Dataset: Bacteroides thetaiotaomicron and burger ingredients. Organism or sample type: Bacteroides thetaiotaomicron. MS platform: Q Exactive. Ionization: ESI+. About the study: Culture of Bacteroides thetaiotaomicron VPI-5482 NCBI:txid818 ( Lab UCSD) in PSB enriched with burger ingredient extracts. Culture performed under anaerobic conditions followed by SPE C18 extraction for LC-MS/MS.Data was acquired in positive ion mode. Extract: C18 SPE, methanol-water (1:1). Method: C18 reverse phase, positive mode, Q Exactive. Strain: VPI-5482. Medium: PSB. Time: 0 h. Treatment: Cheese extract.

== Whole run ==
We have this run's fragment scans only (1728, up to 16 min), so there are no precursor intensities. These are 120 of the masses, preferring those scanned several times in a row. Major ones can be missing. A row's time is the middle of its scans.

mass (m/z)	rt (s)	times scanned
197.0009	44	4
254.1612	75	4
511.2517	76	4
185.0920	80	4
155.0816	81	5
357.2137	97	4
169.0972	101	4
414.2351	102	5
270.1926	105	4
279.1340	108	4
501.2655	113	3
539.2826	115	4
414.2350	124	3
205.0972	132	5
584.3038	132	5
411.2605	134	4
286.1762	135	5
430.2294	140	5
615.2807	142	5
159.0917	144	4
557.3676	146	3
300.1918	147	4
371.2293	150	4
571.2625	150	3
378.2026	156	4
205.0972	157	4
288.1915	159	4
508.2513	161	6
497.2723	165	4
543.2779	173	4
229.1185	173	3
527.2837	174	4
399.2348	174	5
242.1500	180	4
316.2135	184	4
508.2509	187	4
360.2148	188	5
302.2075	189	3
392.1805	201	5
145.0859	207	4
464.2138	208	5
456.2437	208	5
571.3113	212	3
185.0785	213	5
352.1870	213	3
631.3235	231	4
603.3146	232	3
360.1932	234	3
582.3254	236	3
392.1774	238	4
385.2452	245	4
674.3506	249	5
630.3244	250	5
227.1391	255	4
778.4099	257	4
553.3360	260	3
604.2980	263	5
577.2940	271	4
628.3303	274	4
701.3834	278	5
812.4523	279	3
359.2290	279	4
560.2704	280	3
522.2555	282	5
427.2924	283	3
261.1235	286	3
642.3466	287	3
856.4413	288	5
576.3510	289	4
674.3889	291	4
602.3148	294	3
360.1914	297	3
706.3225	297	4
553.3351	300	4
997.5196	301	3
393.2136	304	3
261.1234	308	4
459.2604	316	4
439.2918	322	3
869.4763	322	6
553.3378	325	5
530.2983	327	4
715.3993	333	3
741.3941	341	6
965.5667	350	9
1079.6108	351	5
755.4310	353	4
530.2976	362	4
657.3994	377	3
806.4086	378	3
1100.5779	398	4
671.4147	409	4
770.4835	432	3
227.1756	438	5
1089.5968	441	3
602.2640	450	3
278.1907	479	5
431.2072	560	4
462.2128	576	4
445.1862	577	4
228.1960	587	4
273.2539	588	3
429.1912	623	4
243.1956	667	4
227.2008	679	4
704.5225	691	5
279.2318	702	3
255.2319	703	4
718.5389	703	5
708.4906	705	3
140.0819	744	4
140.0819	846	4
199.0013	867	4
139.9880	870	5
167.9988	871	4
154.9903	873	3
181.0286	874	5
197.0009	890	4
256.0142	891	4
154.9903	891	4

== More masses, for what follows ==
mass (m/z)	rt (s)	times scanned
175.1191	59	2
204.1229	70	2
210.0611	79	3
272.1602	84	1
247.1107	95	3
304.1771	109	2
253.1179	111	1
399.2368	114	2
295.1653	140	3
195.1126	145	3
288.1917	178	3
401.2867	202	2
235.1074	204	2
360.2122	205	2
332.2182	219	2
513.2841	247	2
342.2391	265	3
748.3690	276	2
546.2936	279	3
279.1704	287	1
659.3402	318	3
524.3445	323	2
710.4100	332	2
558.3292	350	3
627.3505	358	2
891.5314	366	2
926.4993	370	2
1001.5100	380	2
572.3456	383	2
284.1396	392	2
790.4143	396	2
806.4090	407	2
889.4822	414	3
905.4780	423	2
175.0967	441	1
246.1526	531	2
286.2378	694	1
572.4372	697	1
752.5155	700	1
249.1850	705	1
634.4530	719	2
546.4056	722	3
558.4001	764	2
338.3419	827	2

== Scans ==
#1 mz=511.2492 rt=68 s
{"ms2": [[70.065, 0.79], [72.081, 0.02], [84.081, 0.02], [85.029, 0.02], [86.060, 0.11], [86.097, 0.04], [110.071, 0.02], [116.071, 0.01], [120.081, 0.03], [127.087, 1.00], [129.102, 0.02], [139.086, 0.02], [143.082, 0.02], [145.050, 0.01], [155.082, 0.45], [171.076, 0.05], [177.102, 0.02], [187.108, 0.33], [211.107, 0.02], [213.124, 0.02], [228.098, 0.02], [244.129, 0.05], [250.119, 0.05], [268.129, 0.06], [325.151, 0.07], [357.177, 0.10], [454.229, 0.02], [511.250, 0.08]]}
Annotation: Tentatively CC(NC(=O)C1CCCN1C(=O)CNC(=O)C1CC(O)CN1C(=O)C1CCCN1C(=O)CN)C(=O)O or a related isomer (C22H34N6O8, [M+H]+). Confidence 0.65.
Peak assignments: 511.250: C22H35N6O8+ precursor; 357.177: C15H25N4O6+; 325.151: C14H21N4O5+; 268.129: C12H18N3O4+; 250.119: C12H16N3O3+; 244.129: C10H18N3O4+; 187.108: C8H15N2O3+; 171.076: C7H11N2O3+; 155.082: C7H11N2O2+; 127.087: C6H11N2O+; 86.097: C5H12N+; 86.060: C4H8NO+; 70.065: C4H8N+

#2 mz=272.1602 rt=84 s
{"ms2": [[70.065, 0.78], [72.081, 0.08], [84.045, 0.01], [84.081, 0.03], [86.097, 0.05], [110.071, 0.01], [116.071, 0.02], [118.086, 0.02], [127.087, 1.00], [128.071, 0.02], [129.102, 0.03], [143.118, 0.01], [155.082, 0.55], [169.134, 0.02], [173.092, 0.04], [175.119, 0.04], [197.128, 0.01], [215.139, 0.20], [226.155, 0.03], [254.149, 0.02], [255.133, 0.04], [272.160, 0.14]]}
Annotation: Tentatively Gly-Pro-Val, CC(C)C(NC(=O)C1CCCN1C(=O)CN)C(=O)O or a related isomer (C12H21N3O4, [M+H]+). Confidence 0.68. Class: Polypeptides.
Peak assignments: 272.160: C12H22N3O4+ precursor; 215.139: C10H19N2O3+ (C2H3NO lost); 173.092: C7H13N2O3+ (C5H9NO lost); 155.082: C7H11N2O2+; 127.087: C6H11N2O+; 86.097: C5H12N+; 72.081: C4H10N+; 70.065: C4H8N+

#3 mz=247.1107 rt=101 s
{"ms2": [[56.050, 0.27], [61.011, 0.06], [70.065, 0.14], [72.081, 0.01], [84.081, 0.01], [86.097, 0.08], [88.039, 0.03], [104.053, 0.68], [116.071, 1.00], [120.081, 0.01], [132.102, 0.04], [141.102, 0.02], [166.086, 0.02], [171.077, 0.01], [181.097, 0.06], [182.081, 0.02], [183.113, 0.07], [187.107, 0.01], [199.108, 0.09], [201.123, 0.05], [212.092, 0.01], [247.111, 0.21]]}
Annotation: Likely Methionylproline, CSCCC(N)C(=O)N1CCCC1C(=O)O or a close isomer (C10H18N2O3S, [M+H]+). Confidence 0.76.
Peak assignments: 247.111: C10H19N2O3S+ precursor; 201.123: C9H17N2O3+ (CH2S lost); 199.108: C9H15N2O3+ (CH4S lost); 183.113: C9H15N2O2+ (CH4OS lost); 181.097: C9H13N2O2+; 116.071: C5H10NO2+; 104.053: C4H10NS+; 86.097: C5H12N+; 70.065: C4H8N+; 61.011: C2H5S+; 56.050: C3H6N+

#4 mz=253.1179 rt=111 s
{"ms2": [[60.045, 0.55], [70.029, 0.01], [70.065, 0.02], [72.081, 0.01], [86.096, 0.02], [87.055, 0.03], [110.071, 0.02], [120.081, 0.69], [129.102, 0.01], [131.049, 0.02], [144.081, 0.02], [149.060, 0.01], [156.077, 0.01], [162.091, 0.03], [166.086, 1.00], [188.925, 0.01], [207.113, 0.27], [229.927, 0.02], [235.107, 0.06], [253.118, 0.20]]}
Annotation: Putatively Ser-phe (C12H16N2O4, [M+H]+): c1cccc(CC(NC(=O)C(N)CO)C(=O)O)c1.
Peak assignments: 253.118: C12H17N2O4+ precursor; 207.113: C11H15N2O2+ (CH2O2 lost); 166.086: C9H12NO2+ from *NC(Cc1ccccc1)C(=O)O; 162.091: C10H12NO+ (C2H5NO3 lost); 149.060: C9H9O2+ from *C(Cc1ccccc1)C(=O)O; 144.081: C10H10N+; 131.049: C9H7O+; 129.102: C6H13N2O+; 120.081: C8H10N+ phenylalanine immonium; 87.055: C3H7N2O+; 86.096: C5H12N+; 72.081: C4H10N+; 70.065: C4H8N+; 60.045: C2H6NO+

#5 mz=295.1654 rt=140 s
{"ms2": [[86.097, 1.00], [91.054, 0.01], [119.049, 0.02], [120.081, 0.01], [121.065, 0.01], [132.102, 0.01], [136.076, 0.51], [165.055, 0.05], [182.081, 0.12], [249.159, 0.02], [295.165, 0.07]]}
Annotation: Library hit: Ile-Tyr; C15H22N2O4; [M+H]+; CCC(C)C(N)C(=O)NC(Cc1ccc(O)cc1)C(=O)O. Regioisomers cannot be ruled out by MS2.
Peak assignments: 295.165: C15H23N2O4+ precursor; 249.159: C14H21N2O2+ (CH2O2 lost); 182.081: C9H12NO3+; 165.055: C9H9O3+; 136.076: C8H10NO+; 120.081: C8H10N+; 119.049: C8H7O+; 91.054: C7H7+; 86.097: C5H12N+

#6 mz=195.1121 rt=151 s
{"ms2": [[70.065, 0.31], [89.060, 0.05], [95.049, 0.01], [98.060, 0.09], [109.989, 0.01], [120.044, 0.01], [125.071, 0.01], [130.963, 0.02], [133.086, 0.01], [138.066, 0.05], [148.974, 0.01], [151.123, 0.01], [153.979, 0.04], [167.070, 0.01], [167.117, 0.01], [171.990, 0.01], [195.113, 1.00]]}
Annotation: Tentatively O=C1C2CCCN2C(=O)C2CCCN12 or a related isomer (C10H14N2O2, [M+H]+). Confidence 0.61. Class: Carboxylic acids and derivatives.
Peak assignments: 195.113: C10H15N2O2+ precursor; 120.044: C7H6NO+ (C3H9NO lost); 98.060: C5H8NO+ (C5H7NO lost); 70.065: C4H8N+

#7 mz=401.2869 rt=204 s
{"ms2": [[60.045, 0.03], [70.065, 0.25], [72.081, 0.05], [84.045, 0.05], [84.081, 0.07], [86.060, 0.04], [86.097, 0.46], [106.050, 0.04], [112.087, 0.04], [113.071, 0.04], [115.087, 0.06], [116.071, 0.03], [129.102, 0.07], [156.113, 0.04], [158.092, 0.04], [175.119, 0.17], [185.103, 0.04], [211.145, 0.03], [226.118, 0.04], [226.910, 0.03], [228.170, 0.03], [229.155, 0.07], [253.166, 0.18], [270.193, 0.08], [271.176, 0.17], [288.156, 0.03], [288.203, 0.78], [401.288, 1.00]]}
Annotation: Tentatively Ile-Arg-Leu, CCC(C)C(N)C(=O)NC(CCCN=C(N)N)C(=O)NC(CC(C)C)C(=O)O or a related isomer (C18H36N6O4, [M+H]+). Confidence 0.52.
Peak assignments: 401.288: C18H37N6O4+ precursor; 288.203: C12H26N5O3+; 271.176: C12H23N4O3+; 270.193: C12H24N5O2+; 253.166: C12H21N4O2+; 229.155: C11H21N2O3+; 226.118: C10H16N3O3+; 185.103: C7H13N4O2+; 175.119: C6H15N4O2+; 158.092: C6H12N3O2+; 156.113: C7H14N3O+; 129.102: C6H13N2O+; 116.071: C5H10NO2+; 115.087: C5H11N2O+; 113.071: C5H9N2O+; 112.087: C5H10N3+; 106.050: C3H8NO3+; 86.097: C5H12N+; 86.060: C4H8NO+; 84.081: C5H10N+; 84.045: C4H6NO+; 72.081: C4H10N+; 70.065: C4H8N+

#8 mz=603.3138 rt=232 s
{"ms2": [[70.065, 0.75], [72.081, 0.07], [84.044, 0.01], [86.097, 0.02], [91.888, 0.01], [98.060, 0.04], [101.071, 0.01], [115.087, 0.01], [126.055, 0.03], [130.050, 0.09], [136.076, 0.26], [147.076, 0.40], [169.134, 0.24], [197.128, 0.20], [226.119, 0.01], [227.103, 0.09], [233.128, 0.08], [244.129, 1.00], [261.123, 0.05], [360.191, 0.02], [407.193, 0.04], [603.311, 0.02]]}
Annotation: Likely CC(C)C(N)C(=O)N1CCCC1C(=O)NC(Cc1ccc(O)cc1)C(=O)N1CCCC1C(=O)NC(CCC(N)=O)C(=O)O or a close isomer (C29H42N6O8, [M+H]+). Confidence 0.79. Class: Polypeptides.
Peak assignments: 603.311: C29H43N6O8+ precursor; 407.193: C19H27N4O6+; 261.123: C14H17N2O3+; 244.129: C10H18N3O4+; 233.128: C13H17N2O2+; 227.103: C10H15N2O4+; 197.128: C10H17N2O2+; 169.134: C9H17N2O+; 147.076: C5H11N2O3+; 136.076: C8H10NO+; 130.050: C5H8NO3+; 72.081: C4H10N+; 70.065: C4H8N+

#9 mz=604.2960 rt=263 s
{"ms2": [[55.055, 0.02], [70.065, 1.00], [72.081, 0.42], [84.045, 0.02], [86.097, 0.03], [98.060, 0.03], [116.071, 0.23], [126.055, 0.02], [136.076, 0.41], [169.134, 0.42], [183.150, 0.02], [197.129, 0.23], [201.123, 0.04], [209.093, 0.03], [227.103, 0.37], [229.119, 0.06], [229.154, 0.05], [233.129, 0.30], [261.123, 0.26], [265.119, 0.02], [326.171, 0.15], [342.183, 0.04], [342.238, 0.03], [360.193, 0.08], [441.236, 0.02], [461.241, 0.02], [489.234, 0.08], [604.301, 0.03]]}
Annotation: Tentatively beta-casochemotide-1, CC(C)C(NC(=O)C1CCCN1C(=O)C(N)Cc1ccc(O)cc1)C(=O)NC(CCC(=O)O)C(=O)N1CCCC1C(=O)O or a related isomer (C29H41N5O9, [M+H]+). Confidence 0.53. Class: Polypeptides.
Chance of each structure for C29H41N5O9 [M+H]+: beta-casochemotide-1, CC(C)C(NC(=O)C1CCCN1C(=O)C(N)Cc1ccc(O)cc1)C(=O)NC(CCC(=O)O)C(=O)N1CCCC1C(=O)O: 50%; something else: 50%
Peak assignments: 604.301: C29H42N5O9+ precursor; 489.234: C24H33N4O7+; 360.193: C19H26N3O4+; 326.171: C15H24N3O5+; 261.123: C14H17N2O3+; 233.129: C13H17N2O2+; 229.154: C11H21N2O3+; 229.119: C10H17N2O4+; 227.103: C10H15N2O4+; 201.123: C9H17N2O3+; 197.129: C10H17N2O2+; 169.134: C9H17N2O+; 136.076: C8H10NO+; 116.071: C5H10NO2+; 72.081: C4H10N+; 70.065: C4H8N+

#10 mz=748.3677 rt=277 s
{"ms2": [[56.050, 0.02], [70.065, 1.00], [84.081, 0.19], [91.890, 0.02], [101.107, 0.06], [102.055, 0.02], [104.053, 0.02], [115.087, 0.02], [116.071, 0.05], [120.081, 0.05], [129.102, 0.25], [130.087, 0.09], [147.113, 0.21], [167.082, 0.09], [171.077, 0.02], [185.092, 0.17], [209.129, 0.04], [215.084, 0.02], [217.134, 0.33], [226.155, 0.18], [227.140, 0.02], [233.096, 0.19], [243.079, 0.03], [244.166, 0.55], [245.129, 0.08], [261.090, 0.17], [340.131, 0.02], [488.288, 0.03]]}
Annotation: Likely CSCCC(NC(=O)C(N)CCC(=O)O)C(=O)N1CCCC1C(=O)NC(Cc1ccccc1)C(=O)N1CCCC1C(=O)NC(CCCCN)C(=O)O or a close isomer (C35H53N7O9S, [M+H]+). Confidence 0.78. Class: Polypeptides.
Peak assignments: 245.129: C14H17N2O2+; 244.166: C11H22N3O3+; 226.155: C11H20N3O2+; 217.134: C13H17N2O+; 185.092: C8H13N2O3+; 167.082: C8H11N2O2+; 147.113: C6H15N2O2+; 130.087: C6H12NO2+; 129.102: C6H13N2O+; 120.081: C8H10N+; 116.071: C5H10NO2+; 101.107: C5H13N2+; 84.081: C5H10N+; 70.065: C4H8N+

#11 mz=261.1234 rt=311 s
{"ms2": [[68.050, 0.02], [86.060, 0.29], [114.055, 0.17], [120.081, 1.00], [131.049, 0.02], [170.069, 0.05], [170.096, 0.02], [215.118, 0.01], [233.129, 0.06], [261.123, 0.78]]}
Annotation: Level 3: C14H16N2O3 | [M+H]+ | cyclo(Phe-4-Hyp) or isomer | O=C1NC(Cc2ccccc2)C(=O)N2CC(O)CC12 The spectrum does not separate it from cyclo(-L-Phe-D-6-Hyp) (O=C1C(Cc2ccccc2)NC(=O)C2(O)CCCN12).
Peak assignments: 261.123: C14H17N2O3+ precursor; 233.129: C13H17N2O2+ (CO lost); 215.118: C13H15N2O+ (CH2O2 lost); 131.049: C9H7O+; 120.081: C8H10N+; 114.055: C5H8NO2+

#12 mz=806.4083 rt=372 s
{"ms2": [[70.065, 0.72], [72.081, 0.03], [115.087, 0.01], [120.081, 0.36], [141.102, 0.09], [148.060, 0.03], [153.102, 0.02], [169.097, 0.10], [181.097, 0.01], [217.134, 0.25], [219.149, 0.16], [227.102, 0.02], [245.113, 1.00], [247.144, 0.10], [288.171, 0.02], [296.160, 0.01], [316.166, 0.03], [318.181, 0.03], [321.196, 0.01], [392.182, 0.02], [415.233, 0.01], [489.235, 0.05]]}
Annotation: Likely CC(NC(=O)C(NC(=O)C(N)Cc1ccccc1)C(C)C)C(=O)N1CCCC1C(=O)NC(Cc1ccccc1)C(=O)N1CCCC1C(=O)NC(CCC(=O)O)C(=O)O or a close isomer (C41H55N7O10, [M+H]+). Confidence 0.74. Class: Carboxylic acids and derivatives.
Peak assignments: 489.235: C24H33N4O7+; 247.144: C14H19N2O2+; 245.113: C10H17N2O5+; 219.149: C13H19N2O+; 217.134: C13H17N2O+; 169.097: C8H13N2O2+; 141.102: C7H13N2O+; 120.081: C8H10N+; 70.065: C4H8N+

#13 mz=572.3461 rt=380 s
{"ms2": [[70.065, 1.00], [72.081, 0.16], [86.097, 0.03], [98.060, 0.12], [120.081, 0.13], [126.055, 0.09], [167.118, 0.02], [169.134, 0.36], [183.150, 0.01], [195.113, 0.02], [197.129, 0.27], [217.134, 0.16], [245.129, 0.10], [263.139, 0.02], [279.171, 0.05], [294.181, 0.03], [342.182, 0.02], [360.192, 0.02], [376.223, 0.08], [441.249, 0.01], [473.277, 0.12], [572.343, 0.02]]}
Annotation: Tentatively CC(C)CC(NC(=O)C(Cc1ccccc1)NC(=O)C1CCCN1C(=O)C1CCCN1C(=O)C(N)C(C)C)C(=O)O or a related isomer (C30H45N5O6, [M+H]+). Confidence 0.61.
Peak assignments: 572.343: C30H46N5O6+ precursor; 473.277: C25H37N4O5+ (C5H9NO lost); 376.223: C20H30N3O4+; 279.171: C15H23N2O3+; 245.129: C14H17N2O2+; 217.134: C13H17N2O+; 197.129: C10H17N2O2+; 169.134: C9H17N2O+; 126.055: C6H8NO2+; 120.081: C8H10N+; 98.060: C5H8NO+; 72.081: C4H10N+; 70.065: C4H8N+

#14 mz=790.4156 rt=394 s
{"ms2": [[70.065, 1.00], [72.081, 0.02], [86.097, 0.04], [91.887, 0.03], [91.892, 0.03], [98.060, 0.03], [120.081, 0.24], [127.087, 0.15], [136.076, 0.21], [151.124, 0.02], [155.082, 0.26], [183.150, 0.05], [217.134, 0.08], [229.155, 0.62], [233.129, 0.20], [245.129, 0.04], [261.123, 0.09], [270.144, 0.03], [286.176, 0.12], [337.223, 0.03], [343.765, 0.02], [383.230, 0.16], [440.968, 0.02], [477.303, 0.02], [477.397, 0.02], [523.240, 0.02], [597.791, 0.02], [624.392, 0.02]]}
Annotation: Tentatively CCC(C)C(NC(=O)C1CCCN1C(=O)CNC(=O)C1CCCN1C(=O)C(Cc1ccccc1)NC(=O)C1CCCN1C(=O)C(N)Cc1ccc(O)cc1)C(=O)O or a related isomer (C41H55N7O9, [M+H]+). Confidence 0.70.
Peak assignments: 286.176: C13H24N3O4+; 233.129: C13H17N2O2+; 229.155: C11H21N2O3+; 217.134: C13H17N2O+; 183.150: C10H19N2O+; 155.082: C7H11N2O2+; 136.076: C8H10NO+; 127.087: C6H11N2O+; 120.081: C8H10N+; 86.097: C5H12N+; 70.065: C4H8N+

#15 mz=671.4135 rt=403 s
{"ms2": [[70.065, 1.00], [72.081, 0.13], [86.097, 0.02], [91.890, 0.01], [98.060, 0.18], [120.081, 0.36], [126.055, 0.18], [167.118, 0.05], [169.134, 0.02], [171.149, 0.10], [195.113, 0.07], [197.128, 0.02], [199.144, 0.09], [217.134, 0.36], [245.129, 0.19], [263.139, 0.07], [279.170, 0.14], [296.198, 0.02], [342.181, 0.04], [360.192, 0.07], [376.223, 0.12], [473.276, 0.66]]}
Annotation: Tentatively CC(C)CC(NC(=O)C(Cc1ccccc1)NC(=O)C1CCCN1C(=O)C1CCCN1C(=O)C(NC(=O)C(N)C(C)C)C(C)C)C(=O)O or a related isomer (C35H54N6O7, [M+H]+). Confidence 0.61.
Peak assignments: 473.276: C25H37N4O5+; 376.223: C20H30N3O4+; 360.192: C19H26N3O4+; 342.181: C19H24N3O3+; 279.170: C15H23N2O3+; 263.139: C14H19N2O3+; 245.129: C14H17N2O2+; 217.134: C13H17N2O+; 199.144: C10H19N2O2+; 195.113: C10H15N2O2+; 171.149: C9H19N2O+; 167.118: C9H15N2O+; 126.055: C6H8NO2+; 120.081: C8H10N+; 98.060: C5H8NO+; 72.081: C4H10N+; 70.065: C4H8N+

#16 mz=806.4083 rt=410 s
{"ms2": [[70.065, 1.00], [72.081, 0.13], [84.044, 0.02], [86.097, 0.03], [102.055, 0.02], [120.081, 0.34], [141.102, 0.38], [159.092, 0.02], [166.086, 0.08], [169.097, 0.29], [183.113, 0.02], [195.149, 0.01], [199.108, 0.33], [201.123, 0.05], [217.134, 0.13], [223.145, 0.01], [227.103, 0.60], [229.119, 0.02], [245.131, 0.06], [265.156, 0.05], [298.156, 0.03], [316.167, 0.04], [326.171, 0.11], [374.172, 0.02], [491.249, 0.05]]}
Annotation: Tentatively CC(N)C(=O)N1CCCC1C(=O)NC(Cc1ccccc1)C(=O)N1CCCC1C(=O)NC(CCC(=O)O)C(=O)NC(C(=O)NC(Cc1ccccc1)C(=O)O)C(C)C or a related isomer (C41H55N7O10, [M+H]+). Confidence 0.69.
Peak assignments: 491.249: C24H35N4O7+; 326.171: C15H24N3O5+; 265.156: C14H21N2O3+; 227.103: C10H15N2O4+; 217.134: C13H17N2O+; 201.123: C9H17N2O3+; 199.108: C9H15N2O3+; 169.097: C8H13N2O2+; 166.086: C9H12NO2+; 141.102: C7H13N2O+; 120.081: C8H10N+; 72.081: C4H10N+; 70.065: C4H8N+

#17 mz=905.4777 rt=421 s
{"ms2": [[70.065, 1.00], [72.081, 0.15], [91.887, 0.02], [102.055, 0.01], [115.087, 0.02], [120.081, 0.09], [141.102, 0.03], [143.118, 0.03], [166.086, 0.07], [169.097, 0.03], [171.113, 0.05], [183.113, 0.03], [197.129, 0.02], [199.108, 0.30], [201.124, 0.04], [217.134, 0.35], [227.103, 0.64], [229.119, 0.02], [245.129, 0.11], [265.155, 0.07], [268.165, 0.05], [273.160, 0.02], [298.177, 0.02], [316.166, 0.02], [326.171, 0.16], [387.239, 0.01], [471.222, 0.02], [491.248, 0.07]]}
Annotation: Tentatively CC(NC(=O)C(N)C(C)C)C(=O)N1CCCC1C(=O)NC(Cc1ccccc1)C(=O)N1CCCC1C(=O)NC(CCC(=O)O)C(=O)NC(C(=O)NC(Cc1ccccc1)C(=O)O)C(C)C or a related isomer (C46H64N8O11, [M+H]+). Confidence 0.53. Class: Carboxylic acids and derivatives.
Chance of each structure for C46H64N8O11 [M+H]+: CC(NC(=O)C(N)C(C)C)C(=O)N1CCCC1C(=O)NC(Cc1ccccc1)C(=O)N1CCCC1C(=O)NC(CCC(=O)O)C(=O)NC(C(=O)NC(Cc1ccccc1)C(=O)O)C(C)C: 33%; CC(NC(=O)C(NC(=O)C(N)Cc1ccccc1)C(C)C)C(=O)N1CCCC1C(=O)NC(Cc1ccccc1)C(=O)N1CCCC1C(=O)NC(CCC(=O)O)C(=O)NC(C(=O)O)C(C)C: 4%; something else: 63%
Peak assignments: 326.171: C15H24N3O5+; 268.165: C13H22N3O3+; 265.155: C14H21N2O3+; 245.129: C14H17N2O2+; 227.103: C10H15N2O4+; 217.134: C13H17N2O+; 199.108: C9H15N2O3+; 171.113: C8H15N2O2+; 166.086: C9H12NO2+; 120.081: C8H10N+; 72.081: C4H10N+; 70.065: C4H8N+

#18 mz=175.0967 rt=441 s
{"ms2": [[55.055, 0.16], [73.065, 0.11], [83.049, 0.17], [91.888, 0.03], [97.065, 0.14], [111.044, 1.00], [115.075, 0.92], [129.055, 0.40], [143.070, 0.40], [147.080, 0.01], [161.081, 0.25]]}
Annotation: [M+H]+ of C8H14O4, probably Dimethyl adipate, COC(=O)CCCCC(=O)OC. Confidence 0.76.
Chance of each structure for C8H14O4 [M+H]+: Dimethyl adipate, COC(=O)CCCCC(=O)OC: 76%; something else: 24%
Peak assignments: 161.081: C7H13O4+ (CH2 lost); 143.070: C7H11O3+ (CH4O lost); 129.055: C6H9O3+ (C2H6O lost); 115.075: C6H11O2+ from *CCCCC(=O)OC; 111.044: C6H7O2+; 97.065: C6H9O+ (C2H6O3 lost); 83.049: C5H7O+ (C3H8O3 lost); 73.065: C4H9O+; 55.055: C4H7+

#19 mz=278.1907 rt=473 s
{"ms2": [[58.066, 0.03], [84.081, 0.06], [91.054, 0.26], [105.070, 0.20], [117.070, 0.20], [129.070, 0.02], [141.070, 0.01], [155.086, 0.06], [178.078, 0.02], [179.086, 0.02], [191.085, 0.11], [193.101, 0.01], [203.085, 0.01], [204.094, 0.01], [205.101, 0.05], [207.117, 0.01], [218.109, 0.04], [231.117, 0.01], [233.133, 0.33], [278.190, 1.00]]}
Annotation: [M+H]+, C20H23N, CN(C)CCC=C1c2ccccc2CCc2ccccc21, Amitriptyline [level 2].
Peak assignments: 278.190: C20H24N+ precursor; 233.133: C18H17+ (C2H7N lost); 218.109: C17H14+•; 207.117: C16H15+ from *C=C1c2ccccc2CCc2ccccc21; 205.101: C16H13+ from *C=C1c2ccccc2CCc2ccccc21; 193.101: C15H13+ (C5H11N lost); 191.085: C15H11+ (C5H13N lost); 179.086: C14H11+ (C6H13N lost); 155.086: C12H11+; 141.070: C11H9+; 129.070: C10H9+; 117.070: C9H9+; 105.070: C8H9+; 91.054: C7H7+ benzyl/tropylium; 84.081: C5H10N+; 58.066: C3H8N+ dimethyliminium

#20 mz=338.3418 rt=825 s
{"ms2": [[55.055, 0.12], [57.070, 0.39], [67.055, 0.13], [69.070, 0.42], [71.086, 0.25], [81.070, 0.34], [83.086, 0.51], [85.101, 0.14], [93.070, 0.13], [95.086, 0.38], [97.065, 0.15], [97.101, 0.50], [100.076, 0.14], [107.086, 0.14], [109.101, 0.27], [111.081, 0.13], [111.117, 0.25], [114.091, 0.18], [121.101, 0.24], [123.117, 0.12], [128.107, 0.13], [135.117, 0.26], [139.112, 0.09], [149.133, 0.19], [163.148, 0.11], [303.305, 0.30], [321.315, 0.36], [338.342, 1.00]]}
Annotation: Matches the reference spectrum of FA 22:1 amide: C22H43NO, ion [M+H]+.
Peak assignments: 338.342: C22H44NO+ precursor; 321.315: C22H41O+ (NH3 lost); 303.305: C22H39+ (H2O + NH3 lost); 163.148: C12H19+; 149.133: C11H17+; 139.112: C9H15O+; 135.117: C10H15+; 128.107: C7H14NO+; 123.117: C9H15+; 121.101: C9H13+; 114.091: C6H12NO+; 111.117: C8H15+; 111.081: C7H11O+; 109.101: C8H13+; 107.086: C8H11+; 100.076: C5H10NO+; 97.101: C7H13+; 97.065: C6H9O+; 95.086: C7H11+; 93.070: C7H9+; 85.101: C6H13+; 83.086: C6H11+; 81.070: C6H9+; 71.086: C5H11+; 69.070: C5H9+; 67.055: C5H7+; 57.070: C4H9+; 55.055: C4H7+

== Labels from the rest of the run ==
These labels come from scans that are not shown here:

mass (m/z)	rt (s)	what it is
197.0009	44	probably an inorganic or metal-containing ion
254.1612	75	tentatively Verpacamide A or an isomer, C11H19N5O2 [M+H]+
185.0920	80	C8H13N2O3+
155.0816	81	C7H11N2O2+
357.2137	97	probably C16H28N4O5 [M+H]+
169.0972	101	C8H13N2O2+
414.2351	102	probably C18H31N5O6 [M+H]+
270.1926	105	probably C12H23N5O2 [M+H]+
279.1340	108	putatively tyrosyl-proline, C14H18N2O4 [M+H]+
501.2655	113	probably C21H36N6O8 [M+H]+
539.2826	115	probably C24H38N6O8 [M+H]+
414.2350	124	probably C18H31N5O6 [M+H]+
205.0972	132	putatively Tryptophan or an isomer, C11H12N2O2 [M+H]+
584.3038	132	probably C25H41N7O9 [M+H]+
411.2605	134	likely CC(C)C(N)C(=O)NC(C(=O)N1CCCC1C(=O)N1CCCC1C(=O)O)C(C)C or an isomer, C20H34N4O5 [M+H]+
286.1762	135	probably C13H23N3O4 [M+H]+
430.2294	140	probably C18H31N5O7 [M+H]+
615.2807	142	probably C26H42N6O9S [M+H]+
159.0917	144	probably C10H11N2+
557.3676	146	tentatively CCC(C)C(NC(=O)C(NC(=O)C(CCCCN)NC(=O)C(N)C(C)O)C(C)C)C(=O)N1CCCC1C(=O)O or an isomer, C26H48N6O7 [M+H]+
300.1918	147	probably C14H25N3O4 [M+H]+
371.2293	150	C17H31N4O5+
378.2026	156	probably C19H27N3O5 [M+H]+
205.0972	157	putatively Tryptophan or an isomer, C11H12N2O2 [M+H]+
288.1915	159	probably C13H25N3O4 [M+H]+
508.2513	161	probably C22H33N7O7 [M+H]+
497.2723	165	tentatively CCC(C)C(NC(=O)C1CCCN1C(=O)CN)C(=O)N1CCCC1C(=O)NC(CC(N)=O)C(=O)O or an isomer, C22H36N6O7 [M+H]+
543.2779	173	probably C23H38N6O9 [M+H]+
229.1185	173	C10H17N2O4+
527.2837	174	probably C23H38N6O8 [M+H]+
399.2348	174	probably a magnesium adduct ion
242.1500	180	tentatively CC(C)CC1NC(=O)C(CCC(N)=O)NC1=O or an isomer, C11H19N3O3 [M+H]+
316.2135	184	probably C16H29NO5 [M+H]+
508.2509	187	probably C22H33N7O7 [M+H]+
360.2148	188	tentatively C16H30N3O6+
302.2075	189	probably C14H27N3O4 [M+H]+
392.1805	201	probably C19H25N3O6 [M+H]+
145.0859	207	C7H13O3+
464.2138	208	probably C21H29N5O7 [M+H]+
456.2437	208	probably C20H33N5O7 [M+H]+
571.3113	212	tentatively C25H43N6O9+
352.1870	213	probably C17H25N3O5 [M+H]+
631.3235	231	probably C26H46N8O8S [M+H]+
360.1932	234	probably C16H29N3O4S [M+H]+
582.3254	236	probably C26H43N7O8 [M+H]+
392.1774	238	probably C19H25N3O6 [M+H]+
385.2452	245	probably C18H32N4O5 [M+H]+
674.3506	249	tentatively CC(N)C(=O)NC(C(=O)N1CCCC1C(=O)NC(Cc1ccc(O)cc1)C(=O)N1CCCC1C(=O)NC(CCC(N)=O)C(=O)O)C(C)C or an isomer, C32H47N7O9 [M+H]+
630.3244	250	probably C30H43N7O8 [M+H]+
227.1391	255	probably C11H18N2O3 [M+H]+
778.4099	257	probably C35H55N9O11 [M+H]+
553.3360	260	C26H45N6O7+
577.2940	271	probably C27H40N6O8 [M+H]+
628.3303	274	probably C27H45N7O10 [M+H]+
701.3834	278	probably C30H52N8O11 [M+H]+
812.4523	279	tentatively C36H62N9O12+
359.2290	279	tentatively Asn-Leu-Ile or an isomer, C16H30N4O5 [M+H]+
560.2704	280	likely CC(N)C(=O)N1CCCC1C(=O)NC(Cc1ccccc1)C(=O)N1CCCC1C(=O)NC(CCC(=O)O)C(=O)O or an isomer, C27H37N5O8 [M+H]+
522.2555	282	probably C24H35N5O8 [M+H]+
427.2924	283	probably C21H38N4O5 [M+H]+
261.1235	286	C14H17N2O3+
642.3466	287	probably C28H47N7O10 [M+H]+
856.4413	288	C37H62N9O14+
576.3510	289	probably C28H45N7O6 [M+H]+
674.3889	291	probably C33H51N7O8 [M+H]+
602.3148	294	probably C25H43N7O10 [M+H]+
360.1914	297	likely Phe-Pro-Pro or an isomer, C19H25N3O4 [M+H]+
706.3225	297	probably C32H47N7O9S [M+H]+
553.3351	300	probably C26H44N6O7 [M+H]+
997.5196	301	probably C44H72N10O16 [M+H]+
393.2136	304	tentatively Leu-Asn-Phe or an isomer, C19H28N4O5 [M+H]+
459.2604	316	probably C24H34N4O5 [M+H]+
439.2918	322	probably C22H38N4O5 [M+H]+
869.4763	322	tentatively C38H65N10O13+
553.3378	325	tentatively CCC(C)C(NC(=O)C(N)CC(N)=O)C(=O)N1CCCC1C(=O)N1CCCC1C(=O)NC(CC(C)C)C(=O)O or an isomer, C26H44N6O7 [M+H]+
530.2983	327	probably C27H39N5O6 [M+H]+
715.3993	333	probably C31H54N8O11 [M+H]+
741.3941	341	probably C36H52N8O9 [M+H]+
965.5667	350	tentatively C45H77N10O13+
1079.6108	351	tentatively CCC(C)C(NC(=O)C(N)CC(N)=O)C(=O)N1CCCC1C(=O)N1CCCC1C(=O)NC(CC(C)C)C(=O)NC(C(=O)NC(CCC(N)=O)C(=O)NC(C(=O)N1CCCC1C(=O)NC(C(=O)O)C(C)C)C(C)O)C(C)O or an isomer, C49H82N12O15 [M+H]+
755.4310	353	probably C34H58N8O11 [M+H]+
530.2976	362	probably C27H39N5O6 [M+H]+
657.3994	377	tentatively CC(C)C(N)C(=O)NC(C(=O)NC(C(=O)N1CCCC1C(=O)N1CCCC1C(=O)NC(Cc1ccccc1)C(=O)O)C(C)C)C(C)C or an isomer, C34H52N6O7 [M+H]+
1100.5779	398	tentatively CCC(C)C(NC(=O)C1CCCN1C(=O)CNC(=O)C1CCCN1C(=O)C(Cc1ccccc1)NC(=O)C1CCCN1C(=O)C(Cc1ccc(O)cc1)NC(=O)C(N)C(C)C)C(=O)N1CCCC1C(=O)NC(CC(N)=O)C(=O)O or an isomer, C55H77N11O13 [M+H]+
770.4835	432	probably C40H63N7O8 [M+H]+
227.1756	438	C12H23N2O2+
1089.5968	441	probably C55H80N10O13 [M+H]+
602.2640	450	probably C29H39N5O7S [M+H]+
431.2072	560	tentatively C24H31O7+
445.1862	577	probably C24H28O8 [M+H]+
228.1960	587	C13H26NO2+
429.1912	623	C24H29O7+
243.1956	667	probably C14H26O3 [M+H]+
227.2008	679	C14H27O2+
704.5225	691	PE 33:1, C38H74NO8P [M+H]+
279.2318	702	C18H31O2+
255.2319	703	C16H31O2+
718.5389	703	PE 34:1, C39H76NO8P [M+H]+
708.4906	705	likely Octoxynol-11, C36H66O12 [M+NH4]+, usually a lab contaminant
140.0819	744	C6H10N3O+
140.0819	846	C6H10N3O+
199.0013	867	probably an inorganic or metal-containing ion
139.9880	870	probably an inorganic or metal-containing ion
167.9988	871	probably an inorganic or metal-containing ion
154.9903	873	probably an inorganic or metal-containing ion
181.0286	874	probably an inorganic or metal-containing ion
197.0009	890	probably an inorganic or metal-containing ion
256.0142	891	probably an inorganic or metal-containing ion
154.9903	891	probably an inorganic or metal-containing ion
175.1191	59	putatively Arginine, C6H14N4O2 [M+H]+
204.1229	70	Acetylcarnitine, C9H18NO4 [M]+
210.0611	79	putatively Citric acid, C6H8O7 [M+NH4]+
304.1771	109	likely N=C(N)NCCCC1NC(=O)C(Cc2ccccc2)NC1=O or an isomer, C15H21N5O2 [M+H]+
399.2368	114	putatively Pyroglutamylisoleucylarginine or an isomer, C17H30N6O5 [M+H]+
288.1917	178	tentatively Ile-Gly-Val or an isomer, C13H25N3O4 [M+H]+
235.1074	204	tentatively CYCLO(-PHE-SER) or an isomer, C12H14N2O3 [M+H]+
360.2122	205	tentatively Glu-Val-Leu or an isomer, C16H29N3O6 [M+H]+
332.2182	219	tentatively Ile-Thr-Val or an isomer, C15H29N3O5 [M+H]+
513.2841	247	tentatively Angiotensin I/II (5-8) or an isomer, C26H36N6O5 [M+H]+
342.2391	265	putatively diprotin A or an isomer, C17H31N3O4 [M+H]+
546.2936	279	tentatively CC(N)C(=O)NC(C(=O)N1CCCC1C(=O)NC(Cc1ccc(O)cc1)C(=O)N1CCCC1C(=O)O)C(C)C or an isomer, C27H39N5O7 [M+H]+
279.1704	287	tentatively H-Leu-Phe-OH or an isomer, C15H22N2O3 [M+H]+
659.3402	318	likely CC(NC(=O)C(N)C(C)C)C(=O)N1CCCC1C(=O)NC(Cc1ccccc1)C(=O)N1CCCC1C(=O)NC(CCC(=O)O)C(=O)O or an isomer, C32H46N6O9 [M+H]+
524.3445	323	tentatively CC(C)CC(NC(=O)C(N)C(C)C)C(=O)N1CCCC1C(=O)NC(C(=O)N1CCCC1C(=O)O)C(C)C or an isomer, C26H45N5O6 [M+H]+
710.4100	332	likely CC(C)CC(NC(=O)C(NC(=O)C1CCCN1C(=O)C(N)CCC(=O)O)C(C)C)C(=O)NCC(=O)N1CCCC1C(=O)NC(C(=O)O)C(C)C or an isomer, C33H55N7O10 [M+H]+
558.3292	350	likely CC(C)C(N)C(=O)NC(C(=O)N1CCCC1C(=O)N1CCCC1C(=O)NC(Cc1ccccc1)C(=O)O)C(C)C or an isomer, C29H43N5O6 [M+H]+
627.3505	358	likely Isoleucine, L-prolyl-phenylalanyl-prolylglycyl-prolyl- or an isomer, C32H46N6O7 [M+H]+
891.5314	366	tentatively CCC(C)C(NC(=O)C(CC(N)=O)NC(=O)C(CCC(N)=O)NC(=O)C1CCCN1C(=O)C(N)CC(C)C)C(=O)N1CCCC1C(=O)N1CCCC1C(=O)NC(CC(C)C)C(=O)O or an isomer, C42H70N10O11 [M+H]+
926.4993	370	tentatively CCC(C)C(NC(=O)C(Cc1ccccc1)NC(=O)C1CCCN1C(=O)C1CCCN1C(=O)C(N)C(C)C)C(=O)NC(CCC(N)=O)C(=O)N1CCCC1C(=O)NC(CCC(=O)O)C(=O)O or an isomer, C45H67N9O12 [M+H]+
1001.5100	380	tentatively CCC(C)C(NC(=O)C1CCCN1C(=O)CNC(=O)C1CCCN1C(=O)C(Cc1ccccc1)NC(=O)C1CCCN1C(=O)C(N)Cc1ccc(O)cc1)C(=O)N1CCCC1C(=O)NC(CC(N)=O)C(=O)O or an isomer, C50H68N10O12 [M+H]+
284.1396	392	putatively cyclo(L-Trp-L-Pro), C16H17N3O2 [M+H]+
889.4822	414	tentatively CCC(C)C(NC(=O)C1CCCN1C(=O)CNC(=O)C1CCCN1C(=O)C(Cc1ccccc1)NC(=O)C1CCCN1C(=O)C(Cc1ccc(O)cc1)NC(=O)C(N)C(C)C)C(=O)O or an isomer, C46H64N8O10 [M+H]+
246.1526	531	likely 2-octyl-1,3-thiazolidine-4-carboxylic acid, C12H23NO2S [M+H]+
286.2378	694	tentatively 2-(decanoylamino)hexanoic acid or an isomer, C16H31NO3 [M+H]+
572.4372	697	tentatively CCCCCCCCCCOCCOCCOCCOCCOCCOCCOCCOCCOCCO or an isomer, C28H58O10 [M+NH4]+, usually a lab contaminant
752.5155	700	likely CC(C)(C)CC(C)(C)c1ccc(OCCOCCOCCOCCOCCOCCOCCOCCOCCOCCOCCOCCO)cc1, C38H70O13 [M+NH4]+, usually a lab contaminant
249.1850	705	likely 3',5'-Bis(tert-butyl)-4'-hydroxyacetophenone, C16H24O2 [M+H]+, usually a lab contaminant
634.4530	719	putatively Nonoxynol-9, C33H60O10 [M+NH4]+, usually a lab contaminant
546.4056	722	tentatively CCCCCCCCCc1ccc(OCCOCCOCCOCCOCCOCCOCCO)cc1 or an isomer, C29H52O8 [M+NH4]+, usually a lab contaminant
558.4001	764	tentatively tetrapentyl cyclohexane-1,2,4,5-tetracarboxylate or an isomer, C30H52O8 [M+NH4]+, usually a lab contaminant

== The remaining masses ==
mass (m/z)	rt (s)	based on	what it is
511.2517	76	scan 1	tentatively CC(NC(=O)C1CCCN1C(=O)CNC(=O)C1CC(O)CN1C(=O)C1CCCN1C(=O)CN)C(=O)O or an isomer, C22H34N6O8 [M+H]+
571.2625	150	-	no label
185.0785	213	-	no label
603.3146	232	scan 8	likely CC(C)C(N)C(=O)N1CCCC1C(=O)NC(Cc1ccc(O)cc1)C(=O)N1CCCC1C(=O)NC(CCC(N)=O)C(=O)O or an isomer, C29H42N6O8 [M+H]+
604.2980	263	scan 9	tentatively beta-casochemotide-1 or an isomer, C29H41N5O9 [M+H]+
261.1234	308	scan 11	tentatively cyclo(Phe-4-Hyp) or an isomer, C14H16N2O3 [M+H]+
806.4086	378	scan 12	likely CC(NC(=O)C(NC(=O)C(N)Cc1ccccc1)C(C)C)C(=O)N1CCCC1C(=O)NC(Cc1ccccc1)C(=O)N1CCCC1C(=O)NC(CCC(=O)O)C(=O)O or an isomer, C41H55N7O10 [M+H]+
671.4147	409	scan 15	tentatively CC(C)CC(NC(=O)C(Cc1ccccc1)NC(=O)C1CCCN1C(=O)C1CCCN1C(=O)C(NC(=O)C(N)C(C)C)C(C)C)C(=O)O or an isomer, C35H54N6O7 [M+H]+
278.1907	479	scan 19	putatively Amitriptyline, C20H23N [M+H]+
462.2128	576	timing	probably [M+NH4]+ of the molecule that gives 445.1862 (C24H28O8)
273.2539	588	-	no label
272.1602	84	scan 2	tentatively Gly-Pro-Val or an isomer, C12H21N3O4 [M+H]+
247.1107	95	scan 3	likely Methionylproline or an isomer, C10H18N2O3S [M+H]+
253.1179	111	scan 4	putatively Ser-phe, C12H16N2O4 [M+H]+
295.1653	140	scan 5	putatively Ile-Tyr or an isomer, C15H22N2O4 [M+H]+
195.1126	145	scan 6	tentatively O=C1C2CCCN2C(=O)C2CCCN12 or an isomer, C10H14N2O2 [M+H]+
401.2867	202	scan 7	tentatively Ile-Arg-Leu or an isomer, C18H36N6O4 [M+H]+
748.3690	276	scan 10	likely CSCCC(NC(=O)C(N)CCC(=O)O)C(=O)N1CCCC1C(=O)NC(Cc1ccccc1)C(=O)N1CCCC1C(=O)NC(CCCCN)C(=O)O or an isomer, C35H53N7O9S [M+H]+
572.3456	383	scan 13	tentatively CC(C)CC(NC(=O)C(Cc1ccccc1)NC(=O)C1CCCN1C(=O)C1CCCN1C(=O)C(N)C(C)C)C(=O)O or an isomer, C30H45N5O6 [M+H]+
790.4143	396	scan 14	tentatively CCC(C)C(NC(=O)C1CCCN1C(=O)CNC(=O)C1CCCN1C(=O)C(Cc1ccccc1)NC(=O)C1CCCN1C(=O)C(N)Cc1ccc(O)cc1)C(=O)O or an isomer, C41H55N7O9 [M+H]+
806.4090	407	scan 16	tentatively CC(N)C(=O)N1CCCC1C(=O)NC(Cc1ccccc1)C(=O)N1CCCC1C(=O)NC(CCC(=O)O)C(=O)NC(C(=O)NC(Cc1ccccc1)C(=O)O)C(C)C or an isomer, C41H55N7O10 [M+H]+
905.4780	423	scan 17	tentatively CC(NC(=O)C(N)C(C)C)C(=O)N1CCCC1C(=O)NC(Cc1ccccc1)C(=O)N1CCCC1C(=O)NC(CCC(=O)O)C(=O)NC(C(=O)NC(Cc1ccccc1)C(=O)O)C(C)C or an isomer, C46H64N8O11 [M+H]+
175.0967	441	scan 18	likely Dimethyl adipate, C8H14O4 [M+H]+, usually a lab contaminant
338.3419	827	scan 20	putatively FA 22:1 amide, C22H43NO [M+H]+, usually a lab contaminant

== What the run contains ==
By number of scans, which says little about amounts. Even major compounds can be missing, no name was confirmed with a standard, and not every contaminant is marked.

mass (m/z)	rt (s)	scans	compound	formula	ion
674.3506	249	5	tentatively CC(N)C(=O)NC(C(=O)N1CCCC1C(=O)NC(Cc1ccc(O)cc1)C(=O)N1CCCC1C(=O)NC(CCC(N)=O)C(=O)O)C(C)C or an isomer	C32H47N7O9	[M+H]+
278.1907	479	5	putatively Amitriptyline	C20H23N	[M+H]+
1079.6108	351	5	tentatively CCC(C)C(NC(=O)C(N)CC(N)=O)C(=O)N1CCCC1C(=O)N1CCCC1C(=O)NC(CC(C)C)C(=O)NC(C(=O)NC(CCC(N)=O)C(=O)NC(C(=O)N1CCCC1C(=O)NC(C(=O)O)C(C)C)C(C)O)C(C)O or an isomer	C49H82N12O15	[M+H]+
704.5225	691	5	PE 33:1	C38H74NO8P	[M+H]+
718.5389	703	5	PE 34:1	C39H76NO8P	[M+H]+
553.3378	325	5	tentatively CCC(C)C(NC(=O)C(N)CC(N)=O)C(=O)N1CCCC1C(=O)N1CCCC1C(=O)NC(CC(C)C)C(=O)O or an isomer	C26H44N6O7	[M+H]+
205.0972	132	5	putatively Tryptophan or an isomer	C11H12N2O2	[M+H]+
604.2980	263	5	tentatively beta-casochemotide-1 or an isomer	C29H41N5O9	[M+H]+
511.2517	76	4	tentatively CC(NC(=O)C1CCCN1C(=O)CNC(=O)C1CC(O)CN1C(=O)C1CCCN1C(=O)CN)C(=O)O or an isomer	C22H34N6O8	[M+H]+
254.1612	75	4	tentatively Verpacamide A or an isomer	C11H19N5O2	[M+H]+
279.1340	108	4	putatively tyrosyl-proline	C14H18N2O4	[M+H]+
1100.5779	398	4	tentatively CCC(C)C(NC(=O)C1CCCN1C(=O)CNC(=O)C1CCCN1C(=O)C(Cc1ccccc1)NC(=O)C1CCCN1C(=O)C(Cc1ccc(O)cc1)NC(=O)C(N)C(C)C)C(=O)N1CCCC1C(=O)NC(CC(N)=O)C(=O)O or an isomer	C55H77N11O13	[M+H]+
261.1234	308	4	tentatively cyclo(Phe-4-Hyp) or an isomer	C14H16N2O3	[M+H]+
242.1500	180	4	tentatively CC(C)CC1NC(=O)C(CCC(N)=O)NC1=O or an isomer	C11H19N3O3	[M+H]+
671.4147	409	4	tentatively CC(C)CC(NC(=O)C(Cc1ccccc1)NC(=O)C1CCCN1C(=O)C1CCCN1C(=O)C(NC(=O)C(N)C(C)C)C(C)C)C(=O)O or an isomer	C35H54N6O7	[M+H]+
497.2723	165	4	tentatively CCC(C)C(NC(=O)C1CCCN1C(=O)CN)C(=O)N1CCCC1C(=O)NC(CC(N)=O)C(=O)O or an isomer	C22H36N6O7	[M+H]+
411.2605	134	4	likely CC(C)C(N)C(=O)NC(C(=O)N1CCCC1C(=O)N1CCCC1C(=O)O)C(C)C or an isomer	C20H34N4O5	[M+H]+
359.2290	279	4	tentatively Asn-Leu-Ile or an isomer	C16H30N4O5	[M+H]+
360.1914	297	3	likely Phe-Pro-Pro or an isomer	C19H25N3O4	[M+H]+
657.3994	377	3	tentatively CC(C)C(N)C(=O)NC(C(=O)NC(C(=O)N1CCCC1C(=O)N1CCCC1C(=O)NC(Cc1ccccc1)C(=O)O)C(C)C)C(C)C or an isomer	C34H52N6O7	[M+H]+
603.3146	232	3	likely CC(C)C(N)C(=O)N1CCCC1C(=O)NC(Cc1ccc(O)cc1)C(=O)N1CCCC1C(=O)NC(CCC(N)=O)C(=O)O or an isomer	C29H42N6O8	[M+H]+
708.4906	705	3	likely Octoxynol-11, usually a lab contaminant	C36H66O12	[M+NH4]+
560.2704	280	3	likely CC(N)C(=O)N1CCCC1C(=O)NC(Cc1ccccc1)C(=O)N1CCCC1C(=O)NC(CCC(=O)O)C(=O)O or an isomer	C27H37N5O8	[M+H]+
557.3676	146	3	tentatively CCC(C)C(NC(=O)C(NC(=O)C(CCCCN)NC(=O)C(N)C(C)O)C(C)C)C(=O)N1CCCC1C(=O)O or an isomer	C26H48N6O7	[M+H]+
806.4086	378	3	likely CC(NC(=O)C(NC(=O)C(N)Cc1ccccc1)C(C)C)C(=O)N1CCCC1C(=O)NC(Cc1ccccc1)C(=O)N1CCCC1C(=O)NC(CCC(=O)O)C(=O)O or an isomer	C41H55N7O10	[M+H]+
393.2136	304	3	tentatively Leu-Asn-Phe or an isomer	C19H28N4O5	[M+H]+
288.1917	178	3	tentatively Ile-Gly-Val or an isomer	C13H25N3O4	[M+H]+
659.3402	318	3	likely CC(NC(=O)C(N)C(C)C)C(=O)N1CCCC1C(=O)NC(Cc1ccccc1)C(=O)N1CCCC1C(=O)NC(CCC(=O)O)C(=O)O or an isomer	C32H46N6O9	[M+H]+
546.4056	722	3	tentatively CCCCCCCCCc1ccc(OCCOCCOCCOCCOCCOCCOCCO)cc1 or an isomer, usually a lab contaminant	C29H52O8	[M+NH4]+
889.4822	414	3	tentatively CCC(C)C(NC(=O)C1CCCN1C(=O)CNC(=O)C1CCCN1C(=O)C(Cc1ccccc1)NC(=O)C1CCCN1C(=O)C(Cc1ccc(O)cc1)NC(=O)C(N)C(C)C)C(=O)O or an isomer	C46H64N8O10	[M+H]+
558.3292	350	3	likely CC(C)C(N)C(=O)NC(C(=O)N1CCCC1C(=O)N1CCCC1C(=O)NC(Cc1ccccc1)C(=O)O)C(C)C or an isomer	C29H43N5O6	[M+H]+
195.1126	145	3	tentatively O=C1C2CCCN2C(=O)C2CCCN12 or an isomer	C10H14N2O2	[M+H]+
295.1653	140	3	putatively Ile-Tyr or an isomer	C15H22N2O4	[M+H]+
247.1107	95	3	likely Methionylproline or an isomer	C10H18N2O3S	[M+H]+
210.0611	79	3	putatively Citric acid	C6H8O7	[M+NH4]+
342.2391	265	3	putatively diprotin A or an isomer	C17H31N3O4	[M+H]+
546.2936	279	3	tentatively CC(N)C(=O)NC(C(=O)N1CCCC1C(=O)NC(Cc1ccc(O)cc1)C(=O)N1CCCC1C(=O)O)C(C)C or an isomer	C27H39N5O7	[M+H]+
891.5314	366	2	tentatively CCC(C)C(NC(=O)C(CC(N)=O)NC(=O)C(CCC(N)=O)NC(=O)C1CCCN1C(=O)C(N)CC(C)C)C(=O)N1CCCC1C(=O)N1CCCC1C(=O)NC(CC(C)C)C(=O)O or an isomer	C42H70N10O11	[M+H]+
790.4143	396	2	tentatively CCC(C)C(NC(=O)C1CCCN1C(=O)CNC(=O)C1CCCN1C(=O)C(Cc1ccccc1)NC(=O)C1CCCN1C(=O)C(N)Cc1ccc(O)cc1)C(=O)O or an isomer	C41H55N7O9	[M+H]+
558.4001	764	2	tentatively tetrapentyl cyclohexane-1,2,4,5-tetracarboxylate or an isomer, usually a lab contaminant	C30H52O8	[M+NH4]+
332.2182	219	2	tentatively Ile-Thr-Val or an isomer	C15H29N3O5	[M+H]+
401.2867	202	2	tentatively Ile-Arg-Leu or an isomer	C18H36N6O4	[M+H]+
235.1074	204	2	tentatively CYCLO(-PHE-SER) or an isomer	C12H14N2O3	[M+H]+
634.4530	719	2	putatively Nonoxynol-9, usually a lab contaminant	C33H60O10	[M+NH4]+
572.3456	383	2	tentatively CC(C)CC(NC(=O)C(Cc1ccccc1)NC(=O)C1CCCN1C(=O)C1CCCN1C(=O)C(N)C(C)C)C(=O)O or an isomer	C30H45N5O6	[M+H]+
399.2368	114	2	putatively Pyroglutamylisoleucylarginine or an isomer	C17H30N6O5	[M+H]+
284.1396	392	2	putatively cyclo(L-Trp-L-Pro)	C16H17N3O2	[M+H]+
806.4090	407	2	tentatively CC(N)C(=O)N1CCCC1C(=O)NC(Cc1ccccc1)C(=O)N1CCCC1C(=O)NC(CCC(=O)O)C(=O)NC(C(=O)NC(Cc1ccccc1)C(=O)O)C(C)C or an isomer	C41H55N7O10	[M+H]+
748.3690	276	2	likely CSCCC(NC(=O)C(N)CCC(=O)O)C(=O)N1CCCC1C(=O)NC(Cc1ccccc1)C(=O)N1CCCC1C(=O)NC(CCCCN)C(=O)O or an isomer	C35H53N7O9S	[M+H]+
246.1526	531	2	likely 2-octyl-1,3-thiazolidine-4-carboxylic acid	C12H23NO2S	[M+H]+
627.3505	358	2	likely Isoleucine, L-prolyl-phenylalanyl-prolylglycyl-prolyl- or an isomer	C32H46N6O7	[M+H]+
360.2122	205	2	tentatively Glu-Val-Leu or an isomer	C16H29N3O6	[M+H]+
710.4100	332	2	likely CC(C)CC(NC(=O)C(NC(=O)C1CCCN1C(=O)C(N)CCC(=O)O)C(C)C)C(=O)NCC(=O)N1CCCC1C(=O)NC(C(=O)O)C(C)C or an isomer	C33H55N7O10	[M+H]+
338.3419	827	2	putatively FA 22:1 amide, usually a lab contaminant	C22H43NO	[M+H]+
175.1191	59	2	putatively Arginine	C6H14N4O2	[M+H]+
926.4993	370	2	tentatively CCC(C)C(NC(=O)C(Cc1ccccc1)NC(=O)C1CCCN1C(=O)C1CCCN1C(=O)C(N)C(C)C)C(=O)NC(CCC(N)=O)C(=O)N1CCCC1C(=O)NC(CCC(=O)O)C(=O)O or an isomer	C45H67N9O12	[M+H]+
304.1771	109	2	likely N=C(N)NCCCC1NC(=O)C(Cc2ccccc2)NC1=O or an isomer	C15H21N5O2	[M+H]+
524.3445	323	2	tentatively CC(C)CC(NC(=O)C(N)C(C)C)C(=O)N1CCCC1C(=O)NC(C(=O)N1CCCC1C(=O)O)C(C)C or an isomer	C26H45N5O6	[M+H]+
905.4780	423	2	tentatively CC(NC(=O)C(N)C(C)C)C(=O)N1CCCC1C(=O)NC(Cc1ccccc1)C(=O)N1CCCC1C(=O)NC(CCC(=O)O)C(=O)NC(C(=O)NC(Cc1ccccc1)C(=O)O)C(C)C or an isomer	C46H64N8O11	[M+H]+
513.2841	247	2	tentatively Angiotensin I/II (5-8) or an isomer	C26H36N6O5	[M+H]+
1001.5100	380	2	tentatively CCC(C)C(NC(=O)C1CCCN1C(=O)CNC(=O)C1CCCN1C(=O)C(Cc1ccccc1)NC(=O)C1CCCN1C(=O)C(N)Cc1ccc(O)cc1)C(=O)N1CCCC1C(=O)NC(CC(N)=O)C(=O)O or an isomer	C50H68N10O12	[M+H]+
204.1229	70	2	Acetylcarnitine	C9H18NO4	[M]+
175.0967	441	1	likely Dimethyl adipate, usually a lab contaminant	C8H14O4	[M+H]+
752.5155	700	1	likely CC(C)(C)CC(C)(C)c1ccc(OCCOCCOCCOCCOCCOCCOCCOCCOCCOCCOCCOCCO)cc1, usually a lab contaminant	C38H70O13	[M+NH4]+
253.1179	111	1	putatively Ser-phe	C12H16N2O4	[M+H]+
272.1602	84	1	tentatively Gly-Pro-Val or an isomer	C12H21N3O4	[M+H]+
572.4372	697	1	tentatively CCCCCCCCCCOCCOCCOCCOCCOCCOCCOCCOCCOCCO or an isomer, usually a lab contaminant	C28H58O10	[M+NH4]+
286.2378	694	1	tentatively 2-(decanoylamino)hexanoic acid or an isomer	C16H31NO3	[M+H]+
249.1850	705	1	likely 3',5'-Bis(tert-butyl)-4'-hydroxyacetophenone, usually a lab contaminant	C16H24O2	[M+H]+
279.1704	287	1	tentatively H-Leu-Phe-OH or an isomer	C15H22N2O3	[M+H]+